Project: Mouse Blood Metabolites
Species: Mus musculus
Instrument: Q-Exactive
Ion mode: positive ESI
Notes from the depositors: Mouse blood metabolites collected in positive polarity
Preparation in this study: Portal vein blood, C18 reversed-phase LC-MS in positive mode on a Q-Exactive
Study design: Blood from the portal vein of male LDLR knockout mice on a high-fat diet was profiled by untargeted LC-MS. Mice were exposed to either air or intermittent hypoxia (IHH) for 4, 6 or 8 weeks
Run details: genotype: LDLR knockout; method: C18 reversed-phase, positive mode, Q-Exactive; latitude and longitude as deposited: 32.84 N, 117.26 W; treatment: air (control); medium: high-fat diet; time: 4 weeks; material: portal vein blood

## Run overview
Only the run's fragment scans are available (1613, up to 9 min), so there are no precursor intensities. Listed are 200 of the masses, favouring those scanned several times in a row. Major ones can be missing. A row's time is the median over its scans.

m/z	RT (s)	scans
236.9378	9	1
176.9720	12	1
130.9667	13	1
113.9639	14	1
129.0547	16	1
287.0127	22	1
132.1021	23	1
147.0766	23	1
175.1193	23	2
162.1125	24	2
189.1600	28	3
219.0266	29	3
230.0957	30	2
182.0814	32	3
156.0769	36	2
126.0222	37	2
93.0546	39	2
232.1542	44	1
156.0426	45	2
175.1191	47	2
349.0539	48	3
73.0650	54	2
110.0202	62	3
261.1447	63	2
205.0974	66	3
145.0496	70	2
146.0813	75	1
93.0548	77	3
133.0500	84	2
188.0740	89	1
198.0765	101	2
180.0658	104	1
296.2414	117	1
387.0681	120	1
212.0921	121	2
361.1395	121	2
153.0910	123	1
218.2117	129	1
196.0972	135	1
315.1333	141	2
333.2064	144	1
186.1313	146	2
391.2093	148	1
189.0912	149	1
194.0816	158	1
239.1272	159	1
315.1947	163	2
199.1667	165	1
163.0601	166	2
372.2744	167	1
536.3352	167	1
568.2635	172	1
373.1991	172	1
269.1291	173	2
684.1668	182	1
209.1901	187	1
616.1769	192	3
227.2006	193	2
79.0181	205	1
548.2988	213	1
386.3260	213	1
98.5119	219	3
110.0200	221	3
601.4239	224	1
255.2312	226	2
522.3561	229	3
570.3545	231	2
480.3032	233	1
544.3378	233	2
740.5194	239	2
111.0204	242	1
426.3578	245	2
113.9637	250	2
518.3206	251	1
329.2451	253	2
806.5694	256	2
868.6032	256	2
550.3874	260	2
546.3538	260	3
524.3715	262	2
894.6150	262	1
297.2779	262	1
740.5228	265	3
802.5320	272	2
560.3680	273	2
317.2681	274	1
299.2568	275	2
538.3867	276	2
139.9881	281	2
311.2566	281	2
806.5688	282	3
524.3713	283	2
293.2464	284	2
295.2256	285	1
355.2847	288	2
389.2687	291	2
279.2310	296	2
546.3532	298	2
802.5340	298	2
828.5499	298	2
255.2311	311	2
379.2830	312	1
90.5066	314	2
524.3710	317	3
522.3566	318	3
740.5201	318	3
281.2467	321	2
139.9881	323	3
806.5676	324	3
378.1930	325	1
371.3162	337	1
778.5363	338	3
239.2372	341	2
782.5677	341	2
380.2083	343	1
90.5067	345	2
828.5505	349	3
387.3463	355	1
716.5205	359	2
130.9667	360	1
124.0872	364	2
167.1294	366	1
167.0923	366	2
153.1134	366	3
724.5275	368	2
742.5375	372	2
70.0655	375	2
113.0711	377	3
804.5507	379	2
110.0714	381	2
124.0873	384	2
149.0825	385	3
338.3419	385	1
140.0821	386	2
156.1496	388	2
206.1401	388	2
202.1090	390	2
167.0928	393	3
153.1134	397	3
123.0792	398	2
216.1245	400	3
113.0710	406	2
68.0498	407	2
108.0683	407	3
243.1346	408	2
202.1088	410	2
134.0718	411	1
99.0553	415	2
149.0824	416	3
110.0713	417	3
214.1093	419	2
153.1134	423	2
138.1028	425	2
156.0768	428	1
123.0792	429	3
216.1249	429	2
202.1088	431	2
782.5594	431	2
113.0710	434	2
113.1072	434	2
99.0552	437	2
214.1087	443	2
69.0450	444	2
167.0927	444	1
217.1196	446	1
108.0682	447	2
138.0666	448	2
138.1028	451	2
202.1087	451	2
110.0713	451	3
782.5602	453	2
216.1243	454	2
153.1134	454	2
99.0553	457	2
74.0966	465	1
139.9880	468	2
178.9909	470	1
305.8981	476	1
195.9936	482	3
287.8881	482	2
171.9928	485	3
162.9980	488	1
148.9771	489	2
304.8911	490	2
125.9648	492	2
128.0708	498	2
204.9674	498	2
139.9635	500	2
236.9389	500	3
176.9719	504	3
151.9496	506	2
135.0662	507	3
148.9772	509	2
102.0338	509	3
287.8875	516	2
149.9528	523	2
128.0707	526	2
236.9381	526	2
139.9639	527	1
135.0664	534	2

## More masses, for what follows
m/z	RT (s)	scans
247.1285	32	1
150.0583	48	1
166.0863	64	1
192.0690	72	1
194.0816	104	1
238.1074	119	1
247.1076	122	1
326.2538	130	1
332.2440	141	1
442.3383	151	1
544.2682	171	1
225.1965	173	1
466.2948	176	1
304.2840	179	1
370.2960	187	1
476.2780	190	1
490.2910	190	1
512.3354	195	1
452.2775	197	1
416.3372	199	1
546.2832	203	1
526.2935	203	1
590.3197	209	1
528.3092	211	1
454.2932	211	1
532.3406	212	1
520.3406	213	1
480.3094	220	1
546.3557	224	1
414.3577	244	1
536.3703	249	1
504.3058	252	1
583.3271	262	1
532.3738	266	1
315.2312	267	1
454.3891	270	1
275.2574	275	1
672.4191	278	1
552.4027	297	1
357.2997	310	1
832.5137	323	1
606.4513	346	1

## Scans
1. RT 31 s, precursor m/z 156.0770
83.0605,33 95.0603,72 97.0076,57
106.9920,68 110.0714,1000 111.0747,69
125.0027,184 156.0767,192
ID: [M+H]+ of C6H9N3O2: histidine, NC(Cc1c[nH]cn1)C(=O)O. Likely class: Carboxylic acids and derivatives.
Possible structures for C6H9N3O2 [M+H]+ (probability):
0.93 histidine, NC(Cc1c[nH]cn1)C(=O)O
0.07 none of these
Fragment ions:
95.0603: C5H7N2+ (CH3NO2 lost)
110.0714: C5H8N3+ histidine immonium
156.0767: C6H10N3O2+ precursor

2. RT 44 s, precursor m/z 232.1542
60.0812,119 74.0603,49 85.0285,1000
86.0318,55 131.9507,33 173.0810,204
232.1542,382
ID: [M+H]+ of CAR 4:0, C11H21NO4; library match, given at the level the spectrum supports.
Fragment ions:
60.0812: C3H10N+ (C8H12O4 lost)
85.0285: C4H5O2+ (C7H17NO2 lost)
173.0810: C8H13O4+ (C3H9N lost)
232.1542: C11H22NO4+ precursor

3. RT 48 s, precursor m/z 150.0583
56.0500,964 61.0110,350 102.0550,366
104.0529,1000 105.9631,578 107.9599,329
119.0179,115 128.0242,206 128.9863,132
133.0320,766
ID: Likely Methionine, CSCCC(N)C(=O)O (C5H11NO2S, [M+H]+). Likely class: Carboxylic acids and derivatives.
Possible structures for C5H11NO2S [M+H]+ (probability):
0.84 Methionine, CSCCC(N)C(=O)O
0.16 none of these
Fragment ions:
56.0500: C3H6N+ (C2H6O2S lost)
61.0110: C2H5S+ (C3H7NO2 lost)
102.0550: C4H8NO2+ (CH4S lost)
104.0529: C4H10NS+ (CH2O2 lost)
133.0320: C5H9O2S+ (NH3 lost)

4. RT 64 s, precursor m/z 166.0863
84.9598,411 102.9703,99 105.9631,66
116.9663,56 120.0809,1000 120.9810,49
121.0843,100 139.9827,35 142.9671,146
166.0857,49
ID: Likely Phenylalanine, NC(Cc1ccccc1)C(=O)O (C9H11NO2, [M+H]+). This scan alone may not settle the call.
Possible structures for C9H11NO2 [M+H]+ (probability):
0.76 Phenylalanine, NC(Cc1ccccc1)C(=O)O
0.24 none of these
Fragment ions:
120.0809: C8H10N+ phenylalanine immonium
166.0857: C9H12NO2+ precursor

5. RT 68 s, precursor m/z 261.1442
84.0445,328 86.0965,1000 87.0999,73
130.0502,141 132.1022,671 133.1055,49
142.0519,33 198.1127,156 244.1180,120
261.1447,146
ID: gamma-Glutamylleucine, C11H20N2O5, [M+H]+, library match (level 2). SMILES OC(=O)C(CC(C)C)N=C(O)CCC(N)C(=O)O No standard was run, so an isomer is possible.
Fragment ions:
84.0445: C4H6NO+ (C7H15NO4 lost)
86.0965: C5H12N+ (C6H9NO5 lost)
130.0502: C5H8NO3+ (C6H13NO2 lost)
132.1022: C6H14NO2+ (C5H7NO3 lost)
198.1127: C10H16NO3+ (CH5NO2 lost)
244.1180: C11H18NO5+ (NH3 lost)
261.1447: C11H21N2O5+ precursor

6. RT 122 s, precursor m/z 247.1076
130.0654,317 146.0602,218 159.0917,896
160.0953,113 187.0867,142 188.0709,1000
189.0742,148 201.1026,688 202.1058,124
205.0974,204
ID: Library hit: N-Acetyltryptophan; C13H14N2O3; [M+H]+; CC(=O)NC(Cc1c[nH]c2ccccc12)C(=O)O.
Fragment ions:
130.0654: C9H8N+ indolylmethyl (quinolinium)
146.0602: C9H8NO+ (C4H7NO2 lost)
159.0917: C10H11N2+ tryptophan immonium
187.0867: C11H11N2O+ (C2H4O2 lost)
188.0709: C11H10NO2+ (C2H5NO lost)
201.1026: C12H13N2O+ (CH2O2 lost)
205.0974: C11H13N2O2+ (C2H2O lost)

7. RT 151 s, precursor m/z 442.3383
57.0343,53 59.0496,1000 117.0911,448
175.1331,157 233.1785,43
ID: Likely PPG (7), CC(O)COC(C)COC(C)COC(C)COC(C)COC(C)COC(C)CO (C21H44O8, [M+NH4]+).
Possible structures for C21H44O8 [M+NH4]+ (probability):
0.86 PPG (7), CC(O)COC(C)COC(C)COC(C)COC(C)COC(C)COC(C)CO
0.03 CC(O)COCC(C)OCC(C)OCC(C)OCC(C)OCC(C)OCC(C)O
0.11 none of these
Fragment ions:
57.0343: C3H5O+
59.0496: C3H7O+
117.0911: C6H13O2+
175.1331: C9H19O3+

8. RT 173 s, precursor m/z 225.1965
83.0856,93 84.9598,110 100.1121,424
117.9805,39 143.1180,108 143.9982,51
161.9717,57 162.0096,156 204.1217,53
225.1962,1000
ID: Likely Dicyclohexylurea, O=C(NC1CCCCC1)NC1CCCCC1 (C13H24N2O, [M+H]+). Likely class: Organic carbonic acids and derivatives.
Possible structures for C13H24N2O [M+H]+ (probability):
0.87 Dicyclohexylurea, O=C(NC1CCCCC1)NC1CCCCC1
0.13 none of these
Fragment ions:
83.0856: C6H11+ (C7H14N2O lost)
100.1121: C6H14N+ (C7H11NO lost)
143.1180: C7H15N2O+ (C6H10 lost)
225.1962: C13H25N2O+ precursor

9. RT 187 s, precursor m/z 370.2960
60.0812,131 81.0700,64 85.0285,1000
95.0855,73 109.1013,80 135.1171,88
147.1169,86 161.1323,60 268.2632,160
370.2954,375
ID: Lipid: CAR 14:1 (C21H39NO4, [M+H]+).
Fragment ions:
60.0812: C3H10N+
81.0700: C6H9+
85.0285: C4H5O2+
95.0855: C7H11+
109.1013: C8H13+
135.1171: C10H15+
147.1169: C11H15+
161.1323: C12H17+
268.2632: C17H34NO+ (C4H6O3 lost)
370.2954: C21H40NO4+ precursor

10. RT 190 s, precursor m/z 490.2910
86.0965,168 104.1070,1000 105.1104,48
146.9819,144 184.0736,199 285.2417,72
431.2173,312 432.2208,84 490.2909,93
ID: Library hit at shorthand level: LPC 14:0 | C22H46NO7P | [M+Na]+.
Fragment ions:
86.0965: C5H12N+
104.1070: C5H14NO+
146.9819: C2H5NaO4P+
285.2417: C17H33O3+
431.2173: C19H37NaO7P+ (C3H9N lost)
490.2909: C22H46NNaO7P+ precursor

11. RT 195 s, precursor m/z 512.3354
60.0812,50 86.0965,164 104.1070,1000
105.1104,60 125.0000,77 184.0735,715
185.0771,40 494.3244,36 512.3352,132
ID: Tentatively the lipid LPC 16:0;O (C24H50NO8P, [M+H]+).
Fragment ions:
60.0812: C3H10N+
86.0965: C5H12N+
104.1070: C5H14NO+
125.0000: C2H6O4P+
184.0735: C5H15NO4P+
512.3352: C24H51NO8P+ precursor

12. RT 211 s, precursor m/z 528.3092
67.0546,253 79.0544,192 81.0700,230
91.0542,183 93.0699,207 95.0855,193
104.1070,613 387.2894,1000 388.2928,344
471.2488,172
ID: Tentatively the lipid LPE 22:5 (C27H46NO7P, [M+H]+).
Fragment ions:
67.0546: C5H7+
79.0544: C6H7+
81.0700: C6H9+
91.0542: C7H7+
93.0699: C7H9+
95.0855: C7H11+
104.1070: C5H14NO+
387.2894: C25H39O3+ (C2H8NO4P lost)
471.2488: C24H40O7P+ (C3H7N lost)

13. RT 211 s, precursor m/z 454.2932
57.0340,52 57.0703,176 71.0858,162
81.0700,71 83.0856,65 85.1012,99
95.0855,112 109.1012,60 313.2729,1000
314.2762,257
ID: Fragments are those of a lysophosphatidylethanolamine. Mass fits LPE 16:0, C21H44NO7P, as [M+H]+.
Fragment ions:
57.0340: C3H5O+
57.0703: C4H9+
71.0858: C5H11+
81.0700: C6H9+
83.0856: C6H11+
85.1012: C6H13+
95.0855: C7H11+
109.1012: C8H13+
313.2729: C19H37O3+ (C2H8NO4P lost)

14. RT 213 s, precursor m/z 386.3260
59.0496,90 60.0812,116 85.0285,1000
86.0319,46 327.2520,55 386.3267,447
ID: Lipid: CAR 15:0 (C22H43NO4, [M+H]+).
Fragment ions:
59.0496: C3H7O+
60.0812: C3H10N+
85.0285: C4H5O2+
327.2520: C19H35O4+ (C3H9N lost)
386.3267: C22H44NO4+ precursor

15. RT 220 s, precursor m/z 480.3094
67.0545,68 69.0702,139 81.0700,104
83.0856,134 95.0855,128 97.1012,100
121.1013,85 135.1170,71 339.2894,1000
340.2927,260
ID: Level 3: LPE 18:1 | C23H46NO7P | [M+H]+.
Fragment ions:
67.0545: C5H7+
69.0702: C5H9+
81.0700: C6H9+
83.0856: C6H11+
95.0855: C7H11+
97.1012: C7H13+
121.1013: C9H13+
135.1170: C10H15+
339.2894: C21H39O3+ (C2H8NO4P lost)

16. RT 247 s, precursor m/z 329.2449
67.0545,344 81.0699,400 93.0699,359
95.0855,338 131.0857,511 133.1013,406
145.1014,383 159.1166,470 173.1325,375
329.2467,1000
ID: [M+H]+ of FA 22:6, C22H32O2; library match, given at the level the spectrum supports.
Fragment ions:
67.0545: C5H7+
81.0699: C6H9+
93.0699: C7H9+
95.0855: C7H11+
131.0857: C10H11+ (C12H22O2 lost)
133.1013: C10H13+ (C12H20O2 lost)
145.1014: C11H13+ (C11H20O2 lost)
159.1166: C12H15+ (C10H18O2 lost)
173.1325: C13H17+ (C9H16O2 lost)
329.2467: C22H33O2+ precursor

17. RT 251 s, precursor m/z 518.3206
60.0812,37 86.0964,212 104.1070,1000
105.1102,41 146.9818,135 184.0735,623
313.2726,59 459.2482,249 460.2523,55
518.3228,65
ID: [M+Na]+ of C24H50NO7P. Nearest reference: LPC 16:0; the fit is partial. The spectrum gives chain length, not branching or attachment site.
Fragment ions:
60.0812: C3H10N+
86.0964: C5H12N+
104.1070: C5H14NO+
146.9818: C2H5NaO4P+
313.2726: C19H37O3+
459.2482: C21H41NaO7P+ (C3H9N lost)
518.3228: C24H50NNaO7P+ precursor

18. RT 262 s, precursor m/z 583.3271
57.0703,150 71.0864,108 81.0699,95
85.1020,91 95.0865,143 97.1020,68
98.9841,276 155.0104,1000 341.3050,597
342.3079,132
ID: Likely the lipid LPI 18:0 (C27H53O12P, [M+H-H2O]+).
Fragment ions:
57.0703: C4H9+
71.0864: C5H11+
81.0699: C6H9+
85.1020: C6H13+
95.0865: C7H11+
97.1020: C7H13+
98.9841: H4O4P+
155.0104: C3H8O5P+
341.3050: C21H41O3+

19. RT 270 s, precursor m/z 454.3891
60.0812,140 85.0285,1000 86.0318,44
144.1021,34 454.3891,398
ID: Level 3: CAR 20:1 | C27H51NO4 | [M+H]+.
Fragment ions:
60.0812: C3H10N+
85.0285: C4H5O2+
454.3891: C27H52NO4+ precursor

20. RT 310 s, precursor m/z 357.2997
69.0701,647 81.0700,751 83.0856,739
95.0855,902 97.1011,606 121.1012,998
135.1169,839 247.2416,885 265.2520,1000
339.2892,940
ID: Lipid MG 18:1 (C21H40O4, [M+H]+), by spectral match.
Fragment ions:
69.0701: C5H9+
81.0700: C6H9+
83.0856: C6H11+
95.0855: C7H11+
97.1011: C7H13+
121.1012: C9H13+
135.1169: C10H15+
247.2416: C18H31+
265.2520: C18H33O+ (C3H8O3 lost)
339.2892: C21H39O3+ (H2O lost)

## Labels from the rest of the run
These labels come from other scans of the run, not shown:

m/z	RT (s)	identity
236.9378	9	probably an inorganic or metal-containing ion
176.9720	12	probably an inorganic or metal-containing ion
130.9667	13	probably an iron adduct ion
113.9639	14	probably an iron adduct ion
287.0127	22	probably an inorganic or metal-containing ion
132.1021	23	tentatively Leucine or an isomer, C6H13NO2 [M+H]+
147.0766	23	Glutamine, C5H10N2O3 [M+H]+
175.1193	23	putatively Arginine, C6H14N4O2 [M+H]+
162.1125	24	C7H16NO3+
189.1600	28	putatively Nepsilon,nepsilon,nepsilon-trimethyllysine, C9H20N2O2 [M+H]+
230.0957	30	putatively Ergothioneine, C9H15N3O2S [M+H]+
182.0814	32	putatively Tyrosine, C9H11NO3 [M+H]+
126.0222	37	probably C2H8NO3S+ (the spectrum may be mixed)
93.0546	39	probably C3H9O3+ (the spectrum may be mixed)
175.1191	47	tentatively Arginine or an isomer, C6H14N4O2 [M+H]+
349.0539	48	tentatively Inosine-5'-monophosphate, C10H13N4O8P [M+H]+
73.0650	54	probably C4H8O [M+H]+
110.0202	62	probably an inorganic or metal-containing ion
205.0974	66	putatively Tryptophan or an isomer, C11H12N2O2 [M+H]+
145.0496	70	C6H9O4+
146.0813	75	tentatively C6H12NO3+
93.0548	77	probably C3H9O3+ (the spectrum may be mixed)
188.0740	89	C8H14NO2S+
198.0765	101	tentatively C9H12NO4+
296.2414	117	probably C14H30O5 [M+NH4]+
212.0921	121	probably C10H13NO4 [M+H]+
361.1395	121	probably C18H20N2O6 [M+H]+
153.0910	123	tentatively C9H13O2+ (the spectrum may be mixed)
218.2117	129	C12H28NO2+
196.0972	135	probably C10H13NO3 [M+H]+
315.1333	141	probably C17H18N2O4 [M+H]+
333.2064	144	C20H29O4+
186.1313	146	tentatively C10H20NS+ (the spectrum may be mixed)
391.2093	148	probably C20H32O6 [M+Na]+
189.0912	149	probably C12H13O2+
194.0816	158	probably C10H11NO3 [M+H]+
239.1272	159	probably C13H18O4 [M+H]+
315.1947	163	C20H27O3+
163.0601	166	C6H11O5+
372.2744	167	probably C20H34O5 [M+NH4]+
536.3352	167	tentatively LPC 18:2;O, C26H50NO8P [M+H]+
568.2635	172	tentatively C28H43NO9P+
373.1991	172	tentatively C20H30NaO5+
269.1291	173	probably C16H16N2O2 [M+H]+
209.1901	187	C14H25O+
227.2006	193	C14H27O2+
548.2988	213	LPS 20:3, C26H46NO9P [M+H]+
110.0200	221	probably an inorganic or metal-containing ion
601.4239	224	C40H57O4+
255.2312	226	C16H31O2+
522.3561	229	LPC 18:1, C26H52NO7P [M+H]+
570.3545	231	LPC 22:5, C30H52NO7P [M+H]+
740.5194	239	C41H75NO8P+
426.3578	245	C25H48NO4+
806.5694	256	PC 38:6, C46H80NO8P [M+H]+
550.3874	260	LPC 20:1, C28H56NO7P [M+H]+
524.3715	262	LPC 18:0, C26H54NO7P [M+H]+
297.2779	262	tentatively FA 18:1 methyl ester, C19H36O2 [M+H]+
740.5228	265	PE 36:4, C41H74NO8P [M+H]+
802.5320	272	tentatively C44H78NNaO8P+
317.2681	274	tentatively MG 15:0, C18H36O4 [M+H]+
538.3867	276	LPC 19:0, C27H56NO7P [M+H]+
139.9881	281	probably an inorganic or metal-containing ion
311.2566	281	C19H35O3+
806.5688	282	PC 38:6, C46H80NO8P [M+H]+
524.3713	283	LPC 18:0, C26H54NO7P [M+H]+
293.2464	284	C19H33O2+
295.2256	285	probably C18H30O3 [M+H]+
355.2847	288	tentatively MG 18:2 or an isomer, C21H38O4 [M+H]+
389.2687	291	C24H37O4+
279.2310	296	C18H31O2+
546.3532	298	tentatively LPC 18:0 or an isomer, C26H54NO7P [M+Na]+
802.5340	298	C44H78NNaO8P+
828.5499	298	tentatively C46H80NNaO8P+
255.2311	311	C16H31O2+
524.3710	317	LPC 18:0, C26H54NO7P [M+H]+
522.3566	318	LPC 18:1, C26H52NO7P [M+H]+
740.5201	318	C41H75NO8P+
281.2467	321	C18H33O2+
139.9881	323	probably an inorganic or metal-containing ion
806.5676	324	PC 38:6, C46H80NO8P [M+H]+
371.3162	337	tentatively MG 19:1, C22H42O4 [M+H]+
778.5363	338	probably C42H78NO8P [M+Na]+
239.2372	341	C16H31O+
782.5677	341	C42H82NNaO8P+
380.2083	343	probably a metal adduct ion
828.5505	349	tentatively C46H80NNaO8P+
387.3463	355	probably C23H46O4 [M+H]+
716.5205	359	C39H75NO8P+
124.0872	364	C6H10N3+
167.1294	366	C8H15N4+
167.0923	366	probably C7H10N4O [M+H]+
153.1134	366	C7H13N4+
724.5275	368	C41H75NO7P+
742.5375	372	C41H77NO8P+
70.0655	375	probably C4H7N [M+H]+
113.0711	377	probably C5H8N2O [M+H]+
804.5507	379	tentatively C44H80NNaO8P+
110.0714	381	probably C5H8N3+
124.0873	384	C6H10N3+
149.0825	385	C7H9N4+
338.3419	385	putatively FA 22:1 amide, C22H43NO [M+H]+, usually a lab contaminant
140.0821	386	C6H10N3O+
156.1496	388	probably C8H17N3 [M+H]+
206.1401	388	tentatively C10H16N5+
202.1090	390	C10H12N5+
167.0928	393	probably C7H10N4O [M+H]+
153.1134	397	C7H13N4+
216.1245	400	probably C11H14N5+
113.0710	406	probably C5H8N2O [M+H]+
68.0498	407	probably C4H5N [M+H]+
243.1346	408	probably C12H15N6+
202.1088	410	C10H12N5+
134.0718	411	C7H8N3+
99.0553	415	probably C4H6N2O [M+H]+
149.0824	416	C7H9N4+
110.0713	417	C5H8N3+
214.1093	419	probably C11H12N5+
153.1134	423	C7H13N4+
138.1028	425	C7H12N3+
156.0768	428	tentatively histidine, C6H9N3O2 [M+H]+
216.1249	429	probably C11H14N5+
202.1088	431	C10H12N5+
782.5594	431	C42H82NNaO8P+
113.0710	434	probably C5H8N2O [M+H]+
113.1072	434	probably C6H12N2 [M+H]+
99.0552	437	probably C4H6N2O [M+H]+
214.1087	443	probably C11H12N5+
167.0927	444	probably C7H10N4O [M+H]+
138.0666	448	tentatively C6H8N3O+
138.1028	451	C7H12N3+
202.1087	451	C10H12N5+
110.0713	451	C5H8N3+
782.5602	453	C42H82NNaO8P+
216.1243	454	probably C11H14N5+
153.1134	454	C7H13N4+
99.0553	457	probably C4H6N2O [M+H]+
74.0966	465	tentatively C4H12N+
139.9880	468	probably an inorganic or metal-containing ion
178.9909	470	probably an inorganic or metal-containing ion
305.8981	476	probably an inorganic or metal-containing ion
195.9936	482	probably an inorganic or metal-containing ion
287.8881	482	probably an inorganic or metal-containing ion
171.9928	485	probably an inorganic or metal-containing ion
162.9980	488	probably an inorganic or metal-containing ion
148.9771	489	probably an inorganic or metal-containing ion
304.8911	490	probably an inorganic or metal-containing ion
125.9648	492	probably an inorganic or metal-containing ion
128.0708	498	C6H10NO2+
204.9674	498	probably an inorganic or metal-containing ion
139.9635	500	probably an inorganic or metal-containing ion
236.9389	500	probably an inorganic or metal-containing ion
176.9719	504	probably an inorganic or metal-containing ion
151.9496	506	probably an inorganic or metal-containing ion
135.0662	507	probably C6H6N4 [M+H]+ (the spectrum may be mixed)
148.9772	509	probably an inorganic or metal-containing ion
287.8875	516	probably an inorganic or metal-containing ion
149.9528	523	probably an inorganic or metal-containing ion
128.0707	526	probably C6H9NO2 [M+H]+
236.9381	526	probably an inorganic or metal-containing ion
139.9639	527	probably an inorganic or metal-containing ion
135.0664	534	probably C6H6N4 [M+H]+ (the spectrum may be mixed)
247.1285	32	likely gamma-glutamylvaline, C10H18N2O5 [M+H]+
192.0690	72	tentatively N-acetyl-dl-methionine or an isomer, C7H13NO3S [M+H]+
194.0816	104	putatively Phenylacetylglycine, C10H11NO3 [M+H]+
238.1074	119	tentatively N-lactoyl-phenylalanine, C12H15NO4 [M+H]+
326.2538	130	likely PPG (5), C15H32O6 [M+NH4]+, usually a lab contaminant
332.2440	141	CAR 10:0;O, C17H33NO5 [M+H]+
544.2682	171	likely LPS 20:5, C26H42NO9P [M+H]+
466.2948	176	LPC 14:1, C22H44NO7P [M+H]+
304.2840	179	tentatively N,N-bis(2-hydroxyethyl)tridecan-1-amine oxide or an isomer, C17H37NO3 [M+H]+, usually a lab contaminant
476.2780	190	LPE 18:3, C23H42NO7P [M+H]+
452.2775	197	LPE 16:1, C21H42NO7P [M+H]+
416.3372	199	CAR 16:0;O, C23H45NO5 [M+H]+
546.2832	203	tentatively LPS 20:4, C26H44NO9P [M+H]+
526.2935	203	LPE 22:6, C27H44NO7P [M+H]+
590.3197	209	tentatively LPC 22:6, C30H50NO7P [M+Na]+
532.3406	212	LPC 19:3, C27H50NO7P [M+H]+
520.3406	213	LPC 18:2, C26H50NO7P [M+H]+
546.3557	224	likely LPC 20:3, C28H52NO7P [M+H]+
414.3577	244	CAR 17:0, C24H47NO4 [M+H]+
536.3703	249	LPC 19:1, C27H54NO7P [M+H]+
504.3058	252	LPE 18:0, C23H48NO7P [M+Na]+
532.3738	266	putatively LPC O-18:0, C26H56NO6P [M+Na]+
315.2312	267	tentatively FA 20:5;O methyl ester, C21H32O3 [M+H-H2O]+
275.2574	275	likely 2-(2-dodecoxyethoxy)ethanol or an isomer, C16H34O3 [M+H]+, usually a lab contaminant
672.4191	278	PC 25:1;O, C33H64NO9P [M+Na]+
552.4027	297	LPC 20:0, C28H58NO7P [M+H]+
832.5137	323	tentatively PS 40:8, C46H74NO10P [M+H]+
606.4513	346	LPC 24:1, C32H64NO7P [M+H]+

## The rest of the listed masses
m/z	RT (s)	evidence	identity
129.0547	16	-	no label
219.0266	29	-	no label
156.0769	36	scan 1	histidine, C6H9N3O2 [M+H]+
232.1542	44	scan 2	putatively CAR 4:0, C11H21NO4 [M+H]+
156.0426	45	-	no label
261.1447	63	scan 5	putatively gamma-Glutamylleucine or an isomer, C11H20N2O5 [M+H]+
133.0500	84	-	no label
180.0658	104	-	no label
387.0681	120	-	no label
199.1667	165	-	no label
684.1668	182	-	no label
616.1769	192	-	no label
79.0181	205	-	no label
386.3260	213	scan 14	CAR 15:0, C22H43NO4 [M+H]+
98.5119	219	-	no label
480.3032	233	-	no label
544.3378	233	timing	probably [M+Na]+ of the molecule that gives 522.3561 (LPC 18:1)
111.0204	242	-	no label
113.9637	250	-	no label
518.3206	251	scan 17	tentatively LPC 16:0 or an isomer, C24H50NO7P [M+Na]+
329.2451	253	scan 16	putatively FA 22:6, C22H32O2 [M+H]+
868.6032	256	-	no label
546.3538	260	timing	probably [M+Na]+ of the molecule that gives 524.3715 (LPC 18:0)
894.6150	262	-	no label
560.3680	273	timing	probably [M+Na]+ of the molecule that gives 538.3867 (LPC 19:0)
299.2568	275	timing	probably [M+H-H2O]+ of the molecule that gives 317.2681 (tentatively MG 15:0)
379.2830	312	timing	probably [M+Na]+ of the molecule that gives 357.2997 (putatively MG 18:1)
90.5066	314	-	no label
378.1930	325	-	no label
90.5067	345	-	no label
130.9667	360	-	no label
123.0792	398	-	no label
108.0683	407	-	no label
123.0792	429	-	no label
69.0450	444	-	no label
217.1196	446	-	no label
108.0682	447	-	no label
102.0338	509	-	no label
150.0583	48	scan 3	likely Methionine, C5H11NO2S [M+H]+
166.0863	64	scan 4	likely Phenylalanine, C9H11NO2 [M+H]+
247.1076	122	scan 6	putatively N-Acetyltryptophan, C13H14N2O3 [M+H]+
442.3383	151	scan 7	likely PPG (7), C21H44O8 [M+NH4]+, usually a lab contaminant
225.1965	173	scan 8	likely Dicyclohexylurea, C13H24N2O [M+H]+, usually a lab contaminant
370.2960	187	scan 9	CAR 14:1, C21H39NO4 [M+H]+
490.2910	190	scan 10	putatively LPC 14:0, C22H46NO7P [M+Na]+
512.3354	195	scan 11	tentatively LPC 16:0;O, C24H50NO8P [M+H]+
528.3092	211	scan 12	tentatively LPE 22:5, C27H46NO7P [M+H]+
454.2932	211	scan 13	LPE 16:0, C21H44NO7P [M+H]+
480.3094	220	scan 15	LPE 18:1, C23H46NO7P [M+H]+
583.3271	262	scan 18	likely LPI 18:0, C27H53O12P [M+H-H2O]+
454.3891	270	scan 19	CAR 20:1, C27H51NO4 [M+H]+
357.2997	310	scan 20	putatively MG 18:1, C21H40O4 [M+H]+

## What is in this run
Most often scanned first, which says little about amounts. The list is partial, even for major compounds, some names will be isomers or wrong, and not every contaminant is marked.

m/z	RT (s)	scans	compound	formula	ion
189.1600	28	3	putatively Nepsilon,nepsilon,nepsilon-trimethyllysine	C9H20N2O2	[M+H]+
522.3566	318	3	LPC 18:1	C26H52NO7P	[M+H]+
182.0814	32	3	putatively Tyrosine	C9H11NO3	[M+H]+
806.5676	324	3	PC 38:6	C46H80NO8P	[M+H]+
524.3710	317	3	LPC 18:0	C26H54NO7P	[M+H]+
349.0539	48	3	tentatively Inosine-5'-monophosphate	C10H13N4O8P	[M+H]+
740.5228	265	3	PE 36:4	C41H74NO8P	[M+H]+
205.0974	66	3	putatively Tryptophan or an isomer	C11H12N2O2	[M+H]+
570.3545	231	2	LPC 22:5	C30H52NO7P	[M+H]+
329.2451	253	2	putatively FA 22:6	C22H32O2	[M+H]+
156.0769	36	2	histidine	C6H9N3O2	[M+H]+
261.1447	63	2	putatively gamma-Glutamylleucine or an isomer	C11H20N2O5	[M+H]+
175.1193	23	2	putatively Arginine	C6H14N4O2	[M+H]+
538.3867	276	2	LPC 19:0	C27H56NO7P	[M+H]+
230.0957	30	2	putatively Ergothioneine	C9H15N3O2S	[M+H]+
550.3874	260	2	LPC 20:1	C28H56NO7P	[M+H]+
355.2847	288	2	tentatively MG 18:2 or an isomer	C21H38O4	[M+H]+
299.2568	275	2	tentatively MG 15:0	C18H36O4	probably [M+H-H2O]+
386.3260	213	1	CAR 15:0	C22H43NO4	[M+H]+
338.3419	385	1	putatively FA 22:1 amide, usually a lab contaminant	C22H43NO	[M+H]+
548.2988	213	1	LPS 20:3	C26H46NO9P	[M+H]+
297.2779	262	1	tentatively FA 18:1 methyl ester	C19H36O2	[M+H]+
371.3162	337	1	tentatively MG 19:1	C22H42O4	[M+H]+
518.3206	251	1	tentatively LPC 16:0 or an isomer	C24H50NO7P	[M+Na]+
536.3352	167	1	tentatively LPC 18:2;O	C26H50NO8P	[M+H]+
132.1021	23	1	tentatively Leucine or an isomer	C6H13NO2	[M+H]+
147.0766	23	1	Glutamine	C5H10N2O3	[M+H]+
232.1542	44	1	putatively CAR 4:0	C11H21NO4	[M+H]+
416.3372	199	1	CAR 16:0;O	C23H45NO5	[M+H]+
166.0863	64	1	likely Phenylalanine	C9H11NO2	[M+H]+
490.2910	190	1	putatively LPC 14:0	C22H46NO7P	[M+Na]+
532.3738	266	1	putatively LPC O-18:0	C26H56NO6P	[M+Na]+
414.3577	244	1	CAR 17:0	C24H47NO4	[M+H]+
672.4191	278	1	PC 25:1;O	C33H64NO9P	[M+Na]+
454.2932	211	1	LPE 16:0	C21H44NO7P	[M+H]+
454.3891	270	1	CAR 20:1	C27H51NO4	[M+H]+
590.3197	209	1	tentatively LPC 22:6	C30H50NO7P	[M+Na]+
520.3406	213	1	LPC 18:2	C26H50NO7P	[M+H]+
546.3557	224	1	likely LPC 20:3	C28H52NO7P	[M+H]+
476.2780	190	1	LPE 18:3	C23H42NO7P	[M+H]+
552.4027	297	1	LPC 20:0	C28H58NO7P	[M+H]+
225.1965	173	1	likely Dicyclohexylurea, usually a lab contaminant	C13H24N2O	[M+H]+
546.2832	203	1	tentatively LPS 20:4	C26H44NO9P	[M+H]+
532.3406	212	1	LPC 19:3	C27H50NO7P	[M+H]+
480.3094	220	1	LPE 18:1	C23H46NO7P	[M+H]+
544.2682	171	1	likely LPS 20:5	C26H42NO9P	[M+H]+
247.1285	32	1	likely gamma-glutamylvaline	C10H18N2O5	[M+H]+
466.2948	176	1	LPC 14:1	C22H44NO7P	[M+H]+
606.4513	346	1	LPC 24:1	C32H64NO7P	[M+H]+
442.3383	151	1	likely PPG (7), usually a lab contaminant	C21H44O8	[M+NH4]+
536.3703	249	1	LPC 19:1	C27H54NO7P	[M+H]+
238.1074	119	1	tentatively N-lactoyl-phenylalanine	C12H15NO4	[M+H]+
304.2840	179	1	tentatively N,N-bis(2-hydroxyethyl)tridecan-1-amine oxide or an isomer, usually a lab contaminant	C17H37NO3	[M+H]+
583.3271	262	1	likely LPI 18:0	C27H53O12P	[M+H-H2O]+
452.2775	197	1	LPE 16:1	C21H42NO7P	[M+H]+
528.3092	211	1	tentatively LPE 22:5	C27H46NO7P	[M+H]+
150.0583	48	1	likely Methionine	C5H11NO2S	[M+H]+
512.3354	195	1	tentatively LPC 16:0;O	C24H50NO8P	[M+H]+
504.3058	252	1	LPE 18:0	C23H48NO7P	[M+Na]+
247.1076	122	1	putatively N-Acetyltryptophan	C13H14N2O3	[M+H]+
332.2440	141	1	CAR 10:0;O	C17H33NO5	[M+H]+
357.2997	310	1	putatively MG 18:1	C21H40O4	[M+H]+
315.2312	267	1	tentatively FA 20:5;O methyl ester	C21H32O3	[M+H-H2O]+
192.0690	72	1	tentatively N-acetyl-dl-methionine or an isomer	C7H13NO3S	[M+H]+
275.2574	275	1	likely 2-(2-dodecoxyethoxy)ethanol or an isomer, usually a lab contaminant	C16H34O3	[M+H]+
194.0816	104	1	putatively Phenylacetylglycine	C10H11NO3	[M+H]+
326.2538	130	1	likely PPG (5), usually a lab contaminant	C15H32O6	[M+NH4]+
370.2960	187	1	CAR 14:1	C21H39NO4	[M+H]+
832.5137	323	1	tentatively PS 40:8	C46H74NO10P	[M+H]+
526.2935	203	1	LPE 22:6	C27H44NO7P	[M+H]+